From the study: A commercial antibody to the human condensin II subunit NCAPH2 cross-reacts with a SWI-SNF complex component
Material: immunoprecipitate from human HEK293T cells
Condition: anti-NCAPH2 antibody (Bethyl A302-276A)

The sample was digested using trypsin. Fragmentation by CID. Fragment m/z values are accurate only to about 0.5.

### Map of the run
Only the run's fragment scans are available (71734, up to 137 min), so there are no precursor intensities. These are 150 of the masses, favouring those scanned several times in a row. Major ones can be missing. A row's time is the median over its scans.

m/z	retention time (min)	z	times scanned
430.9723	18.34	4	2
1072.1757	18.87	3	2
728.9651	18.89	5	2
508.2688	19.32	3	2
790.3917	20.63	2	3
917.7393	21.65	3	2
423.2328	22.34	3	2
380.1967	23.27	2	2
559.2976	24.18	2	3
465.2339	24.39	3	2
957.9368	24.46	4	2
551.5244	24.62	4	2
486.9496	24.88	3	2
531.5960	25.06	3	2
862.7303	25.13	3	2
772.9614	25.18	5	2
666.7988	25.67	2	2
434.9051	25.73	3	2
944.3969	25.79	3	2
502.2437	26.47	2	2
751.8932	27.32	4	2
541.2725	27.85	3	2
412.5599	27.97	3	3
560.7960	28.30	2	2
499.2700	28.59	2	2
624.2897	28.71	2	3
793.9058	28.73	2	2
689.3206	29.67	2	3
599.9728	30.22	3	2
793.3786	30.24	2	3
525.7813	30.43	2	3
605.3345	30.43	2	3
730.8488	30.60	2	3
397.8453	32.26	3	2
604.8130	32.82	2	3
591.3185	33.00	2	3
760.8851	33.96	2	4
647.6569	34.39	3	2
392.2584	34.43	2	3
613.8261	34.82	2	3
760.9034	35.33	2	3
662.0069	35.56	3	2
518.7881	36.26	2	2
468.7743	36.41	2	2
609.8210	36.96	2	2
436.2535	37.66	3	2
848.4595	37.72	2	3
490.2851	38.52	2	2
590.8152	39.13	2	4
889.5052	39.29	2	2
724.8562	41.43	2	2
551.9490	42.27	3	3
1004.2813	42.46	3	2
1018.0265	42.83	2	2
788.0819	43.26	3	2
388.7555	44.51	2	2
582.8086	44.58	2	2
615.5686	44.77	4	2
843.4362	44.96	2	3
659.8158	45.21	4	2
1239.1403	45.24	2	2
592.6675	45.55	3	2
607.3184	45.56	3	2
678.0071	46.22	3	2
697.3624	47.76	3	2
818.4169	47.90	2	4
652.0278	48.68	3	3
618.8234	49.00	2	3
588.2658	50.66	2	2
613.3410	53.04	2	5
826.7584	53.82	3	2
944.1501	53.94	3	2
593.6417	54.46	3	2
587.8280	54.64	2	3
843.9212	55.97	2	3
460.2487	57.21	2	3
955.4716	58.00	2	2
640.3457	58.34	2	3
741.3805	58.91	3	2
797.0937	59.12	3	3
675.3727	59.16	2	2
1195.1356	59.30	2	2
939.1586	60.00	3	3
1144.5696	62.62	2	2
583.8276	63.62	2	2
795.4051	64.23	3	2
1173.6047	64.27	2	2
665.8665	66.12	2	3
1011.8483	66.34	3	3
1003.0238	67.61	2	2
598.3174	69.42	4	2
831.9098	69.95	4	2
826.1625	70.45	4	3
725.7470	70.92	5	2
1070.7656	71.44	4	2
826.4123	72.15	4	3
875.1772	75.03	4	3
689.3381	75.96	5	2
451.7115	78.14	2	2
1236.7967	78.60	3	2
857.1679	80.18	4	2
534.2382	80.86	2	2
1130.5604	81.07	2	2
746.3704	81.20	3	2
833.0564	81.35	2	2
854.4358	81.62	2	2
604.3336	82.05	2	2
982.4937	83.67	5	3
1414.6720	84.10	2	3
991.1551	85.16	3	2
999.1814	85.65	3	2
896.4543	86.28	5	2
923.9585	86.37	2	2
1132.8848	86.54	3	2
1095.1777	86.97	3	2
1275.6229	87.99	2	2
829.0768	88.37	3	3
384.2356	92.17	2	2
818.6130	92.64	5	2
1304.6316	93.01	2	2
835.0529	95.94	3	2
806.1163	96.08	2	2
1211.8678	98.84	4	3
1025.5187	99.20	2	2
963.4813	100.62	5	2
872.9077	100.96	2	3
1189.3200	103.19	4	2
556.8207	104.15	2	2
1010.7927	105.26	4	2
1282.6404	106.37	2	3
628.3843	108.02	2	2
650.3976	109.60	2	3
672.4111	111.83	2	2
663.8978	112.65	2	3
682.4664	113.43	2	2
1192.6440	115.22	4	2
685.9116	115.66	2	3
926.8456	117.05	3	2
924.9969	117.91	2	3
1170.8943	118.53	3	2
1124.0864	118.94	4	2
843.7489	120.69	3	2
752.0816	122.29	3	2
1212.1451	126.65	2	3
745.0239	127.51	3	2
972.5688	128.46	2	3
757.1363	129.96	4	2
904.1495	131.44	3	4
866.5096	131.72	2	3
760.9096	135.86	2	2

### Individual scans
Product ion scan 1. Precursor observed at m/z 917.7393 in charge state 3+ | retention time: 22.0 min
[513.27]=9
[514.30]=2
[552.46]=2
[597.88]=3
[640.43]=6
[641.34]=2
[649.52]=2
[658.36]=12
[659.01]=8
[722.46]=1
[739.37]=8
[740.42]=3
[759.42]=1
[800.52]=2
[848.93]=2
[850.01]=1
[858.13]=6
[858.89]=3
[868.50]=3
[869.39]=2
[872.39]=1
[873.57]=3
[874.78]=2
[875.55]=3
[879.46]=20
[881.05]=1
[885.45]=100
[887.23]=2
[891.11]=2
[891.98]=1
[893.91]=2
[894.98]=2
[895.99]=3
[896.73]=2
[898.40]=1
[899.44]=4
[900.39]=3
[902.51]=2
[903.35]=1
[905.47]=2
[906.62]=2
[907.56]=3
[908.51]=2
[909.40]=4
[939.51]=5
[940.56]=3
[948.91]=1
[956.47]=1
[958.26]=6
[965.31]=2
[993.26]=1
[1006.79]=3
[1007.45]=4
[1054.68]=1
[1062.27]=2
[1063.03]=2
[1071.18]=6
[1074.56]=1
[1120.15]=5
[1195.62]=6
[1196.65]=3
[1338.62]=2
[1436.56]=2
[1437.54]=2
Labelled peaks:
| m/z | ion |
|---|---|
| 513.27 | y(5) |
| 739.37 | y(7) +PE |
| 939.51 | y(9) +AE |
| 1436.56 | y(14) |
| 552.46 | b(10)(2+) |
| 658.36 | b(12)(2+) +PD |
| 1338.62 | y(14)-H3PO4 |
| 800.52 | b(16)-H3PO4(2+) |
| 858.13 | b(17)-H3PO4(2+) |
| 958.26 | b(19)-H3PO4(2+) |
| 1071.18 | b(21)-H3PO4(2+) |
| 885.45 | parent-H3PO4(3+) |
| 514.30 | y(5) iso1 |
| 740.42 | y(7) iso1 |
| 940.56 | y(9) iso1 |
| 1437.54 | y(14) iso1 |
Putative peptide: RREEGPPPPSPDGASS(ph)DAEPEPPSGR (low) / RREEGPPPPSPDGAS(ph)SDAEPEPPSGR (low)
Source protein: Structural maintenance of chromosomes protein 4 (SMC4, Q9NTJ3)

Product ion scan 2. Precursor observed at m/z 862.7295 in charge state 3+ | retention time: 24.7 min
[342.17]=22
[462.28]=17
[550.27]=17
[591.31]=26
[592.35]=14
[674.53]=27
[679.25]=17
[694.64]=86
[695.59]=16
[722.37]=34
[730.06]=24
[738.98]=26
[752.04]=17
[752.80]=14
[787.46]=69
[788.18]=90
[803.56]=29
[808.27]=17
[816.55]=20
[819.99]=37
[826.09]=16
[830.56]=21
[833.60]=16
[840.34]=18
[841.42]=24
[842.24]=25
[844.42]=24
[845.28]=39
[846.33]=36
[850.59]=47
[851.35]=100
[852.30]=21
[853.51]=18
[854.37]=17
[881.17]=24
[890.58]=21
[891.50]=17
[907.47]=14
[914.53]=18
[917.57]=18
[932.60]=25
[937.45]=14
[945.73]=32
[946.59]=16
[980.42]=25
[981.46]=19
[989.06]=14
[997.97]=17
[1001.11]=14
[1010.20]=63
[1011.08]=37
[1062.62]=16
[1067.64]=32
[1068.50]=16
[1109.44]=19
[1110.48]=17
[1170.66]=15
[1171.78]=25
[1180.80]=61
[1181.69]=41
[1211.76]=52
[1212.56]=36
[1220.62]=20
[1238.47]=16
Labelled peaks:
| m/z | ion |
|---|---|
| 674.53 | y(6) |
| 788.18 | y(7) +N |
| 917.57 | y(8) +E |
| 694.64 | y(12)(2+) |
| 752.04 | y(13)(2+) +D |
| 816.55 | y(14)(2+) +E |
| 881.17 | y(15)(2+) +E |
| 945.73 | y(16)(2+) +E |
| 1010.20 | y(17)(2+) +E |
| 1067.64 | y(18)(2+) +D |
| 1180.80 | y(20)(2+) +PE |
| 787.46 | y(20)(3+) |
| 819.99 | y(21)(3+) +P |
| 550.27 | b(5)-H2O |
| 679.25 | b(6)-H2O |
| 1238.47 | b(11)-H2O |
| 1211.76 | b(21)-H2O(2+) |
Putative peptide: EPPEDEEEEDGREKENVTVLDK (high)
Source protein: Condensin-2 complex subunit G2 (NCAPG2, Q86XI2)

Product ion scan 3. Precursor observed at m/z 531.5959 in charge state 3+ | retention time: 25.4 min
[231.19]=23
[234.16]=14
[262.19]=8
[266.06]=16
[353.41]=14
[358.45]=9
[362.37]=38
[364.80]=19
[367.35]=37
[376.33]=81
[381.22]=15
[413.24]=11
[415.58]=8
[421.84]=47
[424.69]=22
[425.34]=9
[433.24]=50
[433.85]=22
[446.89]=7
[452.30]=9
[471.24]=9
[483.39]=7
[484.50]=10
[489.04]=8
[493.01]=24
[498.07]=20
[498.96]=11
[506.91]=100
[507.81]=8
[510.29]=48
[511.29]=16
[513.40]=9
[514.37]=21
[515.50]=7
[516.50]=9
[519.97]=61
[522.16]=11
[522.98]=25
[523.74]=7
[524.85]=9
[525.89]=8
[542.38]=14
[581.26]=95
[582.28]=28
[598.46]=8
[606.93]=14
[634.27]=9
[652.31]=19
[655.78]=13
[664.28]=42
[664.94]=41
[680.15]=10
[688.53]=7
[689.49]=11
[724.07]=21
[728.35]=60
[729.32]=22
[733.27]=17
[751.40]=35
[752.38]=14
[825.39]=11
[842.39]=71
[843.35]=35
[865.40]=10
Labelled peaks:
| m/z | ion |
|---|---|
| 234.16 | y(2) +SK |
| 381.22 | y(3) +F |
| 510.29 | y(4) +E |
| 581.26 | y(5) +A |
| 728.35 | y(6) +F |
| 364.80 | y(6)(2+) |
| 842.39 | y(7) +N |
| 421.84 | y(7)(2+) |
| 471.24 | y(8)(2+) +V |
| 664.28 | y(12)(2+) |
| 266.06 | b(2) +KH |
| 652.31 | b(6) |
| 751.40 | b(7) +V |
| 376.33 | b(7)(2+) |
| 865.40 | b(8) +N |
| 433.24 | b(8)(2+) |
| 506.91 | b(9)(2+) +F |
| 542.38 | b(10)(2+) +A |
| 825.39 | y(7)-NH3 |
| 634.27 | b(6)-H2O |
| 367.35 | b(7)-H2O(2+) |
| 606.93 | b(11)(2+) or y(11)-H2O(2+) |
| 724.07 | b(13)(2+) or y(13)-H2O(2+) |
| 511.29 | y(4) iso1 |
| 582.28 | y(5) iso1 |
| 729.32 | y(6) iso1 |
| 752.38 | b(7) iso1 |
| 843.35 | y(7) iso1 |
Putative peptide: KHPDSSVNFAEFSK (high)
Source protein: High mobility group protein B2 (HMGB2, P26583)

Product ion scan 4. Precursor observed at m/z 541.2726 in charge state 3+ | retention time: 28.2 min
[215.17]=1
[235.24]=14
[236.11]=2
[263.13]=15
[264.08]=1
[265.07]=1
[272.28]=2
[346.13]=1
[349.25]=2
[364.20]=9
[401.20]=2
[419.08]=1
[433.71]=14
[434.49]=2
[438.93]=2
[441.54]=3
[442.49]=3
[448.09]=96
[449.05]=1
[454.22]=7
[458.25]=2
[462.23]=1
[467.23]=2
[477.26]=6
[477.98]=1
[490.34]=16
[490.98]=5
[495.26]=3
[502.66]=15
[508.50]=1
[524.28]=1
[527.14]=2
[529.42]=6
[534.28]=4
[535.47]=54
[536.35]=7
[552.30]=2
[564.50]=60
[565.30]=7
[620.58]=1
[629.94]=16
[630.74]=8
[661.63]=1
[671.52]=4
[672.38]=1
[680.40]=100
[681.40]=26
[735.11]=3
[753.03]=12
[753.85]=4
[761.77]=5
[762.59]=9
Labelled peaks:
| m/z | ion |
|---|---|
| 438.93 | y(7)(2+) |
| 564.50 | y(10)(2+) +GPP |
| 629.94 | y(11)(2+) +M |
| 680.40 | y(12)(2+) +T |
| 263.13 | b(2) +VY |
| 364.20 | b(3) +T |
| 495.26 | b(4) +M |
| 552.30 | b(5) +G |
| 448.09 | y(12)-H2O(3+) |
| 753.03 | y(13)-H2O(2+) |
| 477.26 | b(4)-H2O |
| 534.28 | b(5)-H2O |
| 235.24 | a(2) |
| 535.47 | parent-H2O(3+) |
Putative peptide: VYTMGPPREELSSR (high)

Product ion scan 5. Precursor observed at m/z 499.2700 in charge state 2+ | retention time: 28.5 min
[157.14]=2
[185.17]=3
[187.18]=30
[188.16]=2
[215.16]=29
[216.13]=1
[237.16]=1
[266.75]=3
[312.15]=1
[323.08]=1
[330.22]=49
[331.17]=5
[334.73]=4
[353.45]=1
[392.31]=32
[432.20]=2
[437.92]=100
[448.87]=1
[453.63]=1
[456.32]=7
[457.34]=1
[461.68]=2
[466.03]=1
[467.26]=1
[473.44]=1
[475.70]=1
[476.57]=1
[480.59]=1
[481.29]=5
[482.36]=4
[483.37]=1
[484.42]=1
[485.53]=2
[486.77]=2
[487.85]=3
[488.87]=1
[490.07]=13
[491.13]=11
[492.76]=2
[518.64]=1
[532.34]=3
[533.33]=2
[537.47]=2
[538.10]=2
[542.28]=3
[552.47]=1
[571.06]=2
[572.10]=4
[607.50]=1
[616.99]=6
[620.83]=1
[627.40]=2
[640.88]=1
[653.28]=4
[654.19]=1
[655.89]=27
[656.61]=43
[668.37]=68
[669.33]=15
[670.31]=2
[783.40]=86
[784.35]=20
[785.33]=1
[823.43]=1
Labelled peaks:
| m/z | ion |
|---|---|
| 456.32 | y(4) |
| 668.37 | y(6) +PD |
| 334.73 | y(6)(2+) |
| 783.40 | y(7) +D |
| 392.31 | y(7)(2+) |
| 215.16 | b(2) +TL |
| 330.22 | b(3) +D |
| 542.28 | b(5) +PD |
| 157.14 | y(1)-H2O |
| 187.18 | a(2) |
| 490.07 | parent-H2O(2+) |
| 457.34 | y(4) iso1 |
| 669.33 | y(6) iso1 |
| 784.35 | y(7) iso1 |
Putative peptide: TLDPDPAIR (high)
Source protein: Exportin-2 (CSE1L, P55060)

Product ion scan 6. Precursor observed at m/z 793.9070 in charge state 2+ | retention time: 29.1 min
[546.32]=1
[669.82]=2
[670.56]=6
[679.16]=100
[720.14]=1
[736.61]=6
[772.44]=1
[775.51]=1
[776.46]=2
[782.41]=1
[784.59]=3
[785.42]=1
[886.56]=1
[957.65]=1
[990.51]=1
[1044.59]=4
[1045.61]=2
Labelled peaks:
| m/z | ion |
|---|---|
| 546.32 | y(5) |
| 1044.59 | y(10) |
| 679.16 | y(13)(2+) +PSQ |
| 736.61 | y(14)(2+) +D |
| 1045.61 | y(10) iso1 |
Putative peptide: DDPSQSANLLAEAKK (high)
Source protein: Immunoglobulin G-binding protein A (spa, P38507, Staphylococcus aureus), a common contaminant

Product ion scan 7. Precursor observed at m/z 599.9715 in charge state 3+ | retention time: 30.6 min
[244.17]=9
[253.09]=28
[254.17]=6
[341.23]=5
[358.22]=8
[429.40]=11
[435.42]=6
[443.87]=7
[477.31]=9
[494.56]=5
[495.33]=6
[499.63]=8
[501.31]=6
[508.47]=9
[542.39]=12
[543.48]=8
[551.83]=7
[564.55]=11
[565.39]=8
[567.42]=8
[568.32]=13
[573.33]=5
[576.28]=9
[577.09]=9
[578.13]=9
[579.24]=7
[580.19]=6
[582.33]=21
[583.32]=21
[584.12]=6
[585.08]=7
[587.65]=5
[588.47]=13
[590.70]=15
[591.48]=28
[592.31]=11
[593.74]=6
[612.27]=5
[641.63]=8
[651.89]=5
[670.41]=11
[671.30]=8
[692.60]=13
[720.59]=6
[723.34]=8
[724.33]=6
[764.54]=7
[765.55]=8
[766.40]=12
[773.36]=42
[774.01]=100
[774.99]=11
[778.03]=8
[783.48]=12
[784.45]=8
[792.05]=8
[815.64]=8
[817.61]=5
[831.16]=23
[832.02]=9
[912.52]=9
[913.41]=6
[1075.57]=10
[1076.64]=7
Labelled peaks:
| m/z | ion |
|---|---|
| 244.17 | y(2) +PK |
| 358.22 | y(3) +N |
| 429.40 | y(4) +A |
| 542.39 | y(5) +L |
| 670.41 | y(6) +Q |
| 783.48 | y(7) +L |
| 912.52 | y(8) +E |
| 1075.57 | y(9) +Y |
| 773.36 | y(13)(2+) |
| 831.16 | y(14)(2+) +D |
| 253.09 | b(2) +HD |
| 723.34 | b(6) |
| 443.87 | b(7)(2+) +Y |
| 508.47 | b(8)(2+) +E |
| 778.03 | b(13)(2+) |
| 341.23 | y(3)-NH3 |
| 913.41 | y(8) iso1 |
| 1076.64 | y(9) iso1 |
Putative peptide: HDPNMKYELQLANPK (high)
Source protein: Pre-mRNA-processing-splicing factor 8 (PRPF8, Q6P2Q9)

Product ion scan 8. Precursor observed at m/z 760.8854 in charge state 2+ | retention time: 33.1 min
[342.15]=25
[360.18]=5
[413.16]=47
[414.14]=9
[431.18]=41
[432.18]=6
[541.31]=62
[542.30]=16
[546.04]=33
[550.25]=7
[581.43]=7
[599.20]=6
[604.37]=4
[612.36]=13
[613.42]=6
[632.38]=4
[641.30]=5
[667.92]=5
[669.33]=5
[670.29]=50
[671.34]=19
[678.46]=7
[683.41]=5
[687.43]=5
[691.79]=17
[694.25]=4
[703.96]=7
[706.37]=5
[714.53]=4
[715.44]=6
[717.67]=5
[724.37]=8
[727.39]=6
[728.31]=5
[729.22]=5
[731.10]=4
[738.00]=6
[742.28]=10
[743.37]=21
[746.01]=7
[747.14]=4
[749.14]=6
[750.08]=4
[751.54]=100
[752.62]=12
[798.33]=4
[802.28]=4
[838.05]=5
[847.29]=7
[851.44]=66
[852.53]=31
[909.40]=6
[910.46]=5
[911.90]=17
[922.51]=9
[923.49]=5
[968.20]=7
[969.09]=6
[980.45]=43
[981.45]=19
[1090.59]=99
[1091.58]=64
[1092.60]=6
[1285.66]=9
Labelled peaks:
| m/z | ion |
|---|---|
| 541.31 | y(5) |
| 612.36 | y(6) +A |
| 683.41 | y(7) +A |
| 851.44 | y(9) +PA |
| 922.51 | y(10) +A |
| 1090.59 | y(12) +PA |
| 546.04 | y(12)(2+) |
| 360.18 | b(3) +(ac)-SET |
| 431.18 | b(4) +A |
| 599.20 | b(6) +PA |
| 670.29 | b(7) +A |
| 909.40 | b(10) +PAA |
| 980.45 | b(11) +A |
| 342.15 | b(3)-H2O |
| 413.16 | b(4)-H2O |
| 751.54 | parent-H2O(2+) |
| 414.14 | b(4)-H2O iso1 |
| 432.18 | b(4) iso1 |
| 542.30 | y(5) iso1 |
| 613.42 | y(6) iso1 |
| 671.34 | b(7) iso1 |
| 852.53 | y(9) iso1 |
| 910.46 | b(10) iso1 |
| 923.49 | y(10) iso1 |
| 981.45 | b(11) iso1 |
| 1091.58 | y(12) iso1 |
Putative peptide: (ac)-SETAPAAPAAAPPAEK (fairly high)
Source protein: Histone H1.2 (H1-2, P16403)

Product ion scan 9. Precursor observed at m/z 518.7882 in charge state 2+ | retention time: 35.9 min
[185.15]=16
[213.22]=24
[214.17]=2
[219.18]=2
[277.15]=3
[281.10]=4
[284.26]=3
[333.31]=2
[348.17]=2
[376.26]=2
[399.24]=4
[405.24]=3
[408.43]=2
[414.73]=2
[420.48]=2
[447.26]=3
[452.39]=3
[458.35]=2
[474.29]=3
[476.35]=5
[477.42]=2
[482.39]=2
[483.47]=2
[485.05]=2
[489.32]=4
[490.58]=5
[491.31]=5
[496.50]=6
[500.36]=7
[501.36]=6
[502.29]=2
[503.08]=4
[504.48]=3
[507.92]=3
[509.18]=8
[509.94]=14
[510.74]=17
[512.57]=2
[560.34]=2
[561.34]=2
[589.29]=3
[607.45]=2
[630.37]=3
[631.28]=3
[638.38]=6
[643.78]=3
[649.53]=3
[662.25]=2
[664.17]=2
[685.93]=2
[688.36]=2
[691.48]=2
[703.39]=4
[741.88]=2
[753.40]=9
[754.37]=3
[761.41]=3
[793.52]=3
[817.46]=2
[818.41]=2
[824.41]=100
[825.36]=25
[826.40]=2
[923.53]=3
Labelled peaks:
| m/z | ion |
|---|---|
| 491.31 | y(5) |
| 638.38 | y(6) +F |
| 753.40 | y(7) +D |
| 824.41 | y(8) +A |
| 923.53 | y(9) +V |
| 213.22 | b(2) +IV |
| 284.26 | b(3) +A |
| 399.24 | b(4) +D |
| 474.29 | y(5)-NH3 |
| 185.15 | a(2) |
| 509.94 | parent-H2O(2+) |
| 510.74 | parent-NH3(2+) |
| 754.37 | y(7) iso1 |
| 825.36 | y(8) iso1 |
Putative peptide: IVADFSASVK (high)
Source protein: GMP synthase [glutamine-hydrolyzing] (GMPS, P49915)

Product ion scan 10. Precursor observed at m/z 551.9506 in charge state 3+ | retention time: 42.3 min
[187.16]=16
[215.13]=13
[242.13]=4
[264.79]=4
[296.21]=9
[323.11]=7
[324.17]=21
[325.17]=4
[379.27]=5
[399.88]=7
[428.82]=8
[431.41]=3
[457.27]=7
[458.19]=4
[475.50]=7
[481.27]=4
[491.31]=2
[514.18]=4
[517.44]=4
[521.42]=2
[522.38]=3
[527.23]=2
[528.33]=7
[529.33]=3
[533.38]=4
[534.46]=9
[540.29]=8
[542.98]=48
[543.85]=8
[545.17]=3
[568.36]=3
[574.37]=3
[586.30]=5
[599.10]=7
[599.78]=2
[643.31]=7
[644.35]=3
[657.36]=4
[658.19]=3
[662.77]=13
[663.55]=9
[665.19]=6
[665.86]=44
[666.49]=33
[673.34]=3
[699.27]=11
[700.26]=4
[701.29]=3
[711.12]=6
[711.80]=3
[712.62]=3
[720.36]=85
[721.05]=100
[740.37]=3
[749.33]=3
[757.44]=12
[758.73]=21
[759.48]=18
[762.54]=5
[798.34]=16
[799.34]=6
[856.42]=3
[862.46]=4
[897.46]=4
Labelled peaks:
| m/z | ion |
|---|---|
| 457.27 | y(4) |
| 528.33 | y(5) +A |
| 643.31 | y(6) +D |
| 757.44 | y(7) +N |
| 379.27 | y(7)(2+) |
| 856.42 | y(8) +V |
| 428.82 | y(8)(2+) |
| 665.86 | y(12)(2+) |
| 758.73 | y(13)(2+) +W |
| 324.17 | b(2) +HW |
| 568.36 | b(4) +PF |
| 699.27 | b(5) +M |
| 798.34 | b(6) +V |
| 897.46 | b(7) +V |
| 296.21 | a(2) |
| 529.33 | y(5) iso1 |
| 644.35 | y(6) iso1 |
| 700.26 | b(5) iso1 |
| 799.34 | b(6) iso1 |
Putative peptide: HWPFMVVNDAGRPK (high)
Source protein: Heat shock cognate 71 kDa protein (HSPA8, P11142)

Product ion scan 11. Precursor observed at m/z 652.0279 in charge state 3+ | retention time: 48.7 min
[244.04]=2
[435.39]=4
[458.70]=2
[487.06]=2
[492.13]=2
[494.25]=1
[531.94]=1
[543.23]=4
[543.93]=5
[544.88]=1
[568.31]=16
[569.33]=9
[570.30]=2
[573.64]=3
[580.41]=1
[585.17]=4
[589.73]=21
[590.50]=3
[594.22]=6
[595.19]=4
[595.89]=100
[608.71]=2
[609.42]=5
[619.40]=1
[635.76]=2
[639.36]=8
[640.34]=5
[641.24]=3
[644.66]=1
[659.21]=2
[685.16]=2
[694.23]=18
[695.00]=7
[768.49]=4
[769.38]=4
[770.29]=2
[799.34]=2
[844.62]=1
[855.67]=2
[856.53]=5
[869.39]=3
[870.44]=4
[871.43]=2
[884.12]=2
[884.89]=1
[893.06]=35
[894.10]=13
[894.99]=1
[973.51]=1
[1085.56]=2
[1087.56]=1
Labelled peaks:
| m/z | ion |
|---|---|
| 568.31 | y(5) |
| 639.36 | y(6) +A |
| 768.49 | y(7) +E |
| 869.39 | y(8) +T |
| 435.39 | y(8)(2+) |
| 543.23 | b(10)(2+) |
| 694.23 | b(13)(2+) +TEA |
Putative peptide: VAPEEHPVLLTEAPLNPK (medium) / VAPDEHPILLTEAPLNPK (very low)
Source protein: Actin, cytoplasmic 2 (ACTG1, P63261) (or a close relative), if the peptide is right

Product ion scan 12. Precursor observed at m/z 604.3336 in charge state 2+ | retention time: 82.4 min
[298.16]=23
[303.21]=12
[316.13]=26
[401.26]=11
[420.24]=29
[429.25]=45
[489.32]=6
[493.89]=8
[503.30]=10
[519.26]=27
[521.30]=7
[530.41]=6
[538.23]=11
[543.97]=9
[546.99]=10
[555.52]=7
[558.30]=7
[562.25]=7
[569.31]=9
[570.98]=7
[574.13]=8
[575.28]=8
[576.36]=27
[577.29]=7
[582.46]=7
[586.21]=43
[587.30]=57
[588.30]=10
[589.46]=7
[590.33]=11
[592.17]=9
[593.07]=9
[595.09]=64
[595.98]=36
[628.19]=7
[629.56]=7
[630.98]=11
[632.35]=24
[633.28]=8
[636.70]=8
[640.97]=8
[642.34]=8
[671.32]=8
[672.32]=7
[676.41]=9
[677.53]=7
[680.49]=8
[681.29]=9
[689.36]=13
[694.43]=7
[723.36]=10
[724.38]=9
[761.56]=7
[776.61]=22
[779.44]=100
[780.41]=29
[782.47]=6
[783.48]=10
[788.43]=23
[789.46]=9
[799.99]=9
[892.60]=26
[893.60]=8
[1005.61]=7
Labelled peaks:
| m/z | ion |
|---|---|
| 420.24 | y(4) |
| 519.26 | y(5) +V |
| 632.35 | y(6) +L |
| 779.44 | y(7) +F |
| 892.60 | y(8) +I |
| 1005.61 | y(9) +L |
| 503.30 | y(9)(2+) |
| 546.99 | y(10)(2+) +S |
| 316.13 | b(3) +DSL |
| 429.25 | b(4) +I |
| 576.36 | b(5) +F |
| 689.36 | b(6) +L |
| 788.43 | b(7) +V |
| 761.56 | y(7)-H2O |
| 298.16 | b(3)-H2O |
| 558.30 | b(5)-H2O |
| 671.32 | b(6)-H2O |
| 401.26 | a(4) |
| 595.09 | parent-H2O(2+) |
| 577.29 | b(5) iso1 |
| 633.28 | y(6) iso1 |
| 780.41 | y(7) iso1 |
| 789.46 | b(7) iso1 |
| 893.60 | y(8) iso1 |
Putative peptide: DSLIFLVDASK (high)
Source protein: X-ray repair cross-complementing protein 6 (XRCC6, P12956)

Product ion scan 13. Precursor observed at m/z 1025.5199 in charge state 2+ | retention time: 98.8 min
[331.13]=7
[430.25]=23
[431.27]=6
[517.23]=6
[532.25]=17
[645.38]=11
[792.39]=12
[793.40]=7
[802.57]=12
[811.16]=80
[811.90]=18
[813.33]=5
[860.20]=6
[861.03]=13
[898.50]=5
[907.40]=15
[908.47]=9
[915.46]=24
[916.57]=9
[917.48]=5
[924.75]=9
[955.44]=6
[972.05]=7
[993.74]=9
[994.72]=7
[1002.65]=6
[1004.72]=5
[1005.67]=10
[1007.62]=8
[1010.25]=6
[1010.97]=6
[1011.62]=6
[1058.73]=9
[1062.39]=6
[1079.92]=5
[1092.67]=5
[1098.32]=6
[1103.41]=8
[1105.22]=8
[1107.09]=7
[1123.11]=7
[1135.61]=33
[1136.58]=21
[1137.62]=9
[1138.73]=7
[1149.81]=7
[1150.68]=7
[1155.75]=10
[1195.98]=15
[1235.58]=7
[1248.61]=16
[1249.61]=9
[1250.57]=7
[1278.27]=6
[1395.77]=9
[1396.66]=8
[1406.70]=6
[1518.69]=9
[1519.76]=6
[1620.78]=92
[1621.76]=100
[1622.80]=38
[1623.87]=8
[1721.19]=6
Labelled peaks:
| m/z | ion |
|---|---|
| 532.25 | y(4) |
| 645.38 | y(5) +I |
| 792.39 | y(6) +F |
| 907.40 | y(7) +D |
| 1135.61 | y(9) +LD |
| 1248.61 | y(10) +I |
| 1395.77 | y(11) +F |
| 1620.78 | y(13) +PQ |
| 811.16 | y(13)(2+) |
| 924.75 | y(15)(2+) +QV |
| 331.13 | b(3) +TTQ |
| 430.25 | b(4) +V |
| 915.46 | b(8) |
| 1518.69 | b(13) |
| 898.50 | b(8)-NH3 |
| 1011.62 | b(9)-NH3 |
| 431.27 | b(4) iso1 |
| 793.40 | y(6) iso1 |
| 908.47 | y(7) iso1 |
| 916.57 | b(8) iso1 |
| 1136.58 | y(9) iso1 |
| 1249.61 | y(10) iso1 |
| 1396.66 | y(11) iso1 |
| 1519.76 | b(13) iso1 |
| 1621.76 | y(13) iso1 |
Putative peptide: TTQVPQFILDDFIQNDR (high)
Source protein: ATP-dependent RNA helicase A (DHX9, Q08211)

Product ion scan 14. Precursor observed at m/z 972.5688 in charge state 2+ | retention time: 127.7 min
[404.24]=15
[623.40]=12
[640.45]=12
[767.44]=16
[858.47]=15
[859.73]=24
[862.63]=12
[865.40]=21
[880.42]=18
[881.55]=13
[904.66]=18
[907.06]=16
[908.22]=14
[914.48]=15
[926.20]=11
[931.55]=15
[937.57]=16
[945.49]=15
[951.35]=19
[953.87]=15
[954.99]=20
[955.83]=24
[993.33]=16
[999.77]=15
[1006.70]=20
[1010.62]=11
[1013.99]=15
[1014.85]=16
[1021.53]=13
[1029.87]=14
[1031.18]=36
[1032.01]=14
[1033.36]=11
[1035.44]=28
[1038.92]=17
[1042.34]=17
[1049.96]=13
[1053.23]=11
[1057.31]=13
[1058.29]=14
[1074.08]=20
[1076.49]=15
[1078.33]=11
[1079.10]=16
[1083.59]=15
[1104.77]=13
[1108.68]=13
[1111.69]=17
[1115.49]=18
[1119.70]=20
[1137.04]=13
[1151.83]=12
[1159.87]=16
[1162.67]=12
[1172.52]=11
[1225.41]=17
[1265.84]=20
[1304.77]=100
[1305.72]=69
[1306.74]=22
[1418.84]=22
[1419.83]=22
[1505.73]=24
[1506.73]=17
Labelled peaks:
| m/z | ion |
|---|---|
| 404.24 | y(3) +AWK |
| 767.44 | y(6) +TYV |
| 880.42 | y(7) +L |
| 993.33 | y(8) +I |
| 1108.68 | y(9) +D |
| 1304.77 | y(11) +PV |
| 1418.84 | y(12) +N |
| 1505.73 | y(13) +S |
| 640.45 | b(6) |
| 951.35 | b(9) +PVD |
| 623.40 | b(6)-NH3 |
| 1305.72 | y(11) iso1 |
| 1419.83 | y(12) iso1 |
| 1506.73 | y(13) iso1 |
Putative peptide: LLIVSNPVDILTYVAWK (fairly high) / LIIVSNPVDILTYVAWK (very low)
Source protein: L-lactate dehydrogenase A chain (LDHA, P00338) (or a close relative)

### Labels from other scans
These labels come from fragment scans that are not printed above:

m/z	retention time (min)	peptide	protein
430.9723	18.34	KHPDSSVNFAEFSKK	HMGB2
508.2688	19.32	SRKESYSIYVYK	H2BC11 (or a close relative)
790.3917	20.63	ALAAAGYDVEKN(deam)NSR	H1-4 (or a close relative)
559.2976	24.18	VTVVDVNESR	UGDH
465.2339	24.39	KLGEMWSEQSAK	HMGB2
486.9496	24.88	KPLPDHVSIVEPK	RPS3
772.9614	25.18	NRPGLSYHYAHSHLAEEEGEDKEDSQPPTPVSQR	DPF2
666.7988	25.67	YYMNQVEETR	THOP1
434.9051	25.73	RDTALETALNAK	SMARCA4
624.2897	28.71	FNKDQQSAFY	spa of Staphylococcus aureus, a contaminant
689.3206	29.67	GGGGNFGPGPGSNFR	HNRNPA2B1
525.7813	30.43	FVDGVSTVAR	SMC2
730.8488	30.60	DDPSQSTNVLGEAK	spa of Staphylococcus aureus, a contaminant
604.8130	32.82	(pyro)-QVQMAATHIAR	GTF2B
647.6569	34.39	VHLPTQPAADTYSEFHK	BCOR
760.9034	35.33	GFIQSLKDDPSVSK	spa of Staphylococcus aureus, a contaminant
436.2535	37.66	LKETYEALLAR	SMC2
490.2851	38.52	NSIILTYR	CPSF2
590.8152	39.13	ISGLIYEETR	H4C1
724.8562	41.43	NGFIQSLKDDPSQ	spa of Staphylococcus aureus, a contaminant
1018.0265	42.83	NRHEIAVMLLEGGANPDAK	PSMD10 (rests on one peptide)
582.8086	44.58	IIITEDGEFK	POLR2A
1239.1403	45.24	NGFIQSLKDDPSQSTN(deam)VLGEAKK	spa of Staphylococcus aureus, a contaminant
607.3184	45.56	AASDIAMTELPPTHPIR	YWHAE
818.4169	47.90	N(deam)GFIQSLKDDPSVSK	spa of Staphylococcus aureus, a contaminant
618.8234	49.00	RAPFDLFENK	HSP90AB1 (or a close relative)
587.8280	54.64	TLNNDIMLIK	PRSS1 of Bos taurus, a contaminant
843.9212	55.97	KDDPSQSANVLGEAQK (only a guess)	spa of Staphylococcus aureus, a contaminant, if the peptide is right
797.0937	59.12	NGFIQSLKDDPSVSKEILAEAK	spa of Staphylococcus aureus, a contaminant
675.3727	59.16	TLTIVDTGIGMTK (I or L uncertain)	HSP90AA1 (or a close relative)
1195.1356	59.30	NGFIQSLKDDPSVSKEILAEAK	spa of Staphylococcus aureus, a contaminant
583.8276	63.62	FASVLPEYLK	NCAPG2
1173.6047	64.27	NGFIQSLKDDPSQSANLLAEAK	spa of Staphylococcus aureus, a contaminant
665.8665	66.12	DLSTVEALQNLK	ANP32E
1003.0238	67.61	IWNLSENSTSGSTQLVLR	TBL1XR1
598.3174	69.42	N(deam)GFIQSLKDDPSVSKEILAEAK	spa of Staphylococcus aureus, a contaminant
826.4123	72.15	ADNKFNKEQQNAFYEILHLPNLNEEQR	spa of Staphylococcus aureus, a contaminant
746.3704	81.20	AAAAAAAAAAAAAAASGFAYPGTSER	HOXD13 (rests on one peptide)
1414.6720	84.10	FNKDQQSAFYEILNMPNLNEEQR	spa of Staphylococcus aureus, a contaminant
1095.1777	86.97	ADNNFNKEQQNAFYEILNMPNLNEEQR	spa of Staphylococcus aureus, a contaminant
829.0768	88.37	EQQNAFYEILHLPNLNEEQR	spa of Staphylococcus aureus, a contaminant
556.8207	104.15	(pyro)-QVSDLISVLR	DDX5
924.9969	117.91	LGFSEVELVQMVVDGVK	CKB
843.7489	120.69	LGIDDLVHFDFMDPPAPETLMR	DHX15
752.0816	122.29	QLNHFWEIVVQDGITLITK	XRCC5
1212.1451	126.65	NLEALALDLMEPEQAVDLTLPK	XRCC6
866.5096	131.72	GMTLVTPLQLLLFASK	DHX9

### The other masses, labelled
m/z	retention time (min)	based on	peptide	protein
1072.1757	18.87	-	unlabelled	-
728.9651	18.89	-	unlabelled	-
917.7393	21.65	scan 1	RREEGPPPPSPDGASS(ph)DAEPEPPSGR (site uncertain)	SMC4
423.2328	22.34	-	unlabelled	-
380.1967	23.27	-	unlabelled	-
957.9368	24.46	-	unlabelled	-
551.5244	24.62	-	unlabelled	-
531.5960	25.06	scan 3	KHPDSSVNFAEFSK	HMGB2
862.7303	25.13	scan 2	EPPEDEEEEDGREKENVTVLDK	NCAPG2
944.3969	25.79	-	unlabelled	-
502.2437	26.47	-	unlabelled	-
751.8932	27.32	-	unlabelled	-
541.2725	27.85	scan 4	VYTMGPPREELSSR	-
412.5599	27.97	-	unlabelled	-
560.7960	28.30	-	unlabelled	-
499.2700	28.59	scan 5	TLDPDPAIR	CSE1L
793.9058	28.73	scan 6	DDPSQSANLLAEAKK	spa of Staphylococcus aureus, a contaminant
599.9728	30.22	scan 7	HDPNMKYELQLANPK	PRPF8
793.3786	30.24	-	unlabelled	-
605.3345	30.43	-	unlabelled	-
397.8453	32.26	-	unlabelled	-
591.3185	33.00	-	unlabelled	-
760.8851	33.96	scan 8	(ac)-SETAPAAPAAAPPAEK	H1-2
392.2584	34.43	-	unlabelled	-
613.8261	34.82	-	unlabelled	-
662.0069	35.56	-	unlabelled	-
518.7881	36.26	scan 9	IVADFSASVK	GMPS
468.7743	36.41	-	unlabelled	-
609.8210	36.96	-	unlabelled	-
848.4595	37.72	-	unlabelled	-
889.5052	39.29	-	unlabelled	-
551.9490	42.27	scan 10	HWPFMVVNDAGRPK	HSPA8
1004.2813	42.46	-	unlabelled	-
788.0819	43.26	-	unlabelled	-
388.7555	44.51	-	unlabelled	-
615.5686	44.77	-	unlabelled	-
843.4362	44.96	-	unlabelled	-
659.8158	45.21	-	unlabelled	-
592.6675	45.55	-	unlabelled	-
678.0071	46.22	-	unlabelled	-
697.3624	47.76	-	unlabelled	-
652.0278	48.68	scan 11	VAPEEHPVLLTEAPLNPK (uncertain)	ACTG1 (or a close relative), if the peptide is right
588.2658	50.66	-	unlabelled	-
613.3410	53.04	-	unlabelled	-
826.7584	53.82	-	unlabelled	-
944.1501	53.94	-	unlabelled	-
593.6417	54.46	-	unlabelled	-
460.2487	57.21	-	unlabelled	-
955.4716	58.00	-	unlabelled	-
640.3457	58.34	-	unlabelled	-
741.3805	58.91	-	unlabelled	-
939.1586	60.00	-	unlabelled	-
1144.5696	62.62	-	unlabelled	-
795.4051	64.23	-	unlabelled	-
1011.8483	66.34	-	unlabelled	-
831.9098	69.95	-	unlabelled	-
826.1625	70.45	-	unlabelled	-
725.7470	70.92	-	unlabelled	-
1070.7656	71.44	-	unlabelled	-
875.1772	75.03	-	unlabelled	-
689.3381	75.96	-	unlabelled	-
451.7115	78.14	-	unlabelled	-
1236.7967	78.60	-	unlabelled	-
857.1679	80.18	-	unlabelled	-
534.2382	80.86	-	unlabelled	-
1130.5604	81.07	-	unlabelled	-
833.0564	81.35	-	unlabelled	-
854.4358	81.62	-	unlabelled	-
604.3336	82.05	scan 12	DSLIFLVDASK	XRCC6
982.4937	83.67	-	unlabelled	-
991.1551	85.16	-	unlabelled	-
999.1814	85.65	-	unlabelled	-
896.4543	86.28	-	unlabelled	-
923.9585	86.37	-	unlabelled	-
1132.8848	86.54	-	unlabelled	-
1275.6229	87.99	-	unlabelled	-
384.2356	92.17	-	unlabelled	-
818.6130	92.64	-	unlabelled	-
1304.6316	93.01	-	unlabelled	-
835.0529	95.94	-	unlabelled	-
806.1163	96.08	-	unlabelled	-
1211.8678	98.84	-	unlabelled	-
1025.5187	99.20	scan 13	TTQVPQFILDDFIQNDR	DHX9
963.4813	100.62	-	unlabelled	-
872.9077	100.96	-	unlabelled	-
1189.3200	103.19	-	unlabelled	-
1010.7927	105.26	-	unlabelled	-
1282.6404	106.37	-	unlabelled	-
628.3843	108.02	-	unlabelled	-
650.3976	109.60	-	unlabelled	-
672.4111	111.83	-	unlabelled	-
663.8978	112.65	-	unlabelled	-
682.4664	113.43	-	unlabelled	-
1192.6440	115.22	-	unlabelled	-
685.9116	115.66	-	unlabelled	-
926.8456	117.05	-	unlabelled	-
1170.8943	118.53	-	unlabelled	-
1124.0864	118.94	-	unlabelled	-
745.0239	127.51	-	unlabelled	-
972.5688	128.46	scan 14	LLIVSNPVDILTYVAWK	LDHA (or a close relative)
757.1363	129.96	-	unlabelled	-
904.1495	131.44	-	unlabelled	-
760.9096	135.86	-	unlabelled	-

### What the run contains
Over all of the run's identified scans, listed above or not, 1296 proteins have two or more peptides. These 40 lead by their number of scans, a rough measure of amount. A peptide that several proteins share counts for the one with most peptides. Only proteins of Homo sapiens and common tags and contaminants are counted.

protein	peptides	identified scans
Immunoglobulin G-binding protein A (spa, P38507, Staphylococcus aureus), a common contaminant	117	900
Serine protease 1 (PRSS1, P00760, Bos taurus), a common contaminant	32	152
DNA-dependent protein kinase catalytic subunit (PRKDC, P78527)	110	142
Poly [ADP-ribose] polymerase 1 (PARP1, P09874)	59	107
Structural maintenance of chromosomes protein 2 (SMC2, O95347)	55	90
U5 small nuclear ribonucleoprotein 200 kDa helicase (SNRNP200, O75643)	62	85
Pre-mRNA-processing-splicing factor 8 (PRPF8, Q6P2Q9)	65	82
X-ray repair cross-complementing protein 6 (XRCC6, P12956)	45	81
Structural maintenance of chromosomes protein 4 (SMC4, Q9NTJ3)	54	78
Heat shock protein HSP 90-alpha (HSP90AA1, P07900)	41	78
SWI/SNF complex subunit SMARCC1 (SMARCC1, Q92922)	41	77
Condensin-2 complex subunit G2 (NCAPG2, Q86XI2)	41	76
X-ray repair cross-complementing protein 5 (XRCC5, P13010)	35	73
ATP-dependent RNA helicase A (DHX9, Q08211)	44	69
Chromodomain-helicase-DNA-binding protein 4 (CHD4, Q14839)	55	65
Heterogeneous nuclear ribonucleoprotein K (HNRNPK, P61978)	29	65
SWI/SNF-related matrix-associated actin-dependent regulator of chromatin subfamily A member 4 (SMARCA4, P51532)	44	64
Condensin-2 complex subunit D3 (NCAPD3, P42695)	40	62
Condensin-2 complex subunit H2 (NCAPH2, Q6IBW4)	31	62
Keratin, type II cytoskeletal 1 (KRT1, P04264), a common contaminant	37	61
Keratin, type I cytoskeletal 10 (KRT10, P13645), a common contaminant	34	60
Heterogeneous nuclear ribonucleoprotein M (HNRNPM, P52272)	30	60
General transcription factor II-I (GTF2I, P78347)	45	58
AT-rich interactive domain-containing protein 1A (ARID1A, O14497)	39	58
Heterogeneous nuclear ribonucleoprotein U (HNRNPU, Q00839)	33	57
Heterogeneous nuclear ribonucleoprotein A1 (HNRNPA1, P09651)	25	57
Transcription intermediary factor 1-beta (TRIM28, Q13263)	29	56
Splicing factor 3B subunit 1 (SF3B1, O75533)	37	55
Heat shock 70 kDa protein 1A (HSPA1A, P0DMV8)	30	55
DNA replication licensing factor MCM7 (MCM7, P33993)	33	54
Nuclear mitotic apparatus protein 1 (NUMA1, Q14980)	37	49
DNA replication licensing factor MCM2 (MCM2, P49736)	34	48
SWI/SNF-related matrix-associated actin-dependent regulator of chromatin subfamily A member 5 (SMARCA5, O60264)	40	47
Exportin-2 (CSE1L, P55060)	36	46
FACT complex subunit SPT16 (SUPT16H, Q9Y5B9)	34	46
Non-POU domain-containing octamer-binding protein (NONO, Q15233)	23	46
Splicing factor 3B subunit 2 (SF3B2, Q13435)	30	45
Splicing factor 3B subunit 3 (SF3B3, Q15393)	34	44
Ubiquitin-like modifier-activating enzyme 1 (UBA1, P22314)	28	44
Heat shock cognate 71 kDa protein (HSPA8, P11142)	25	44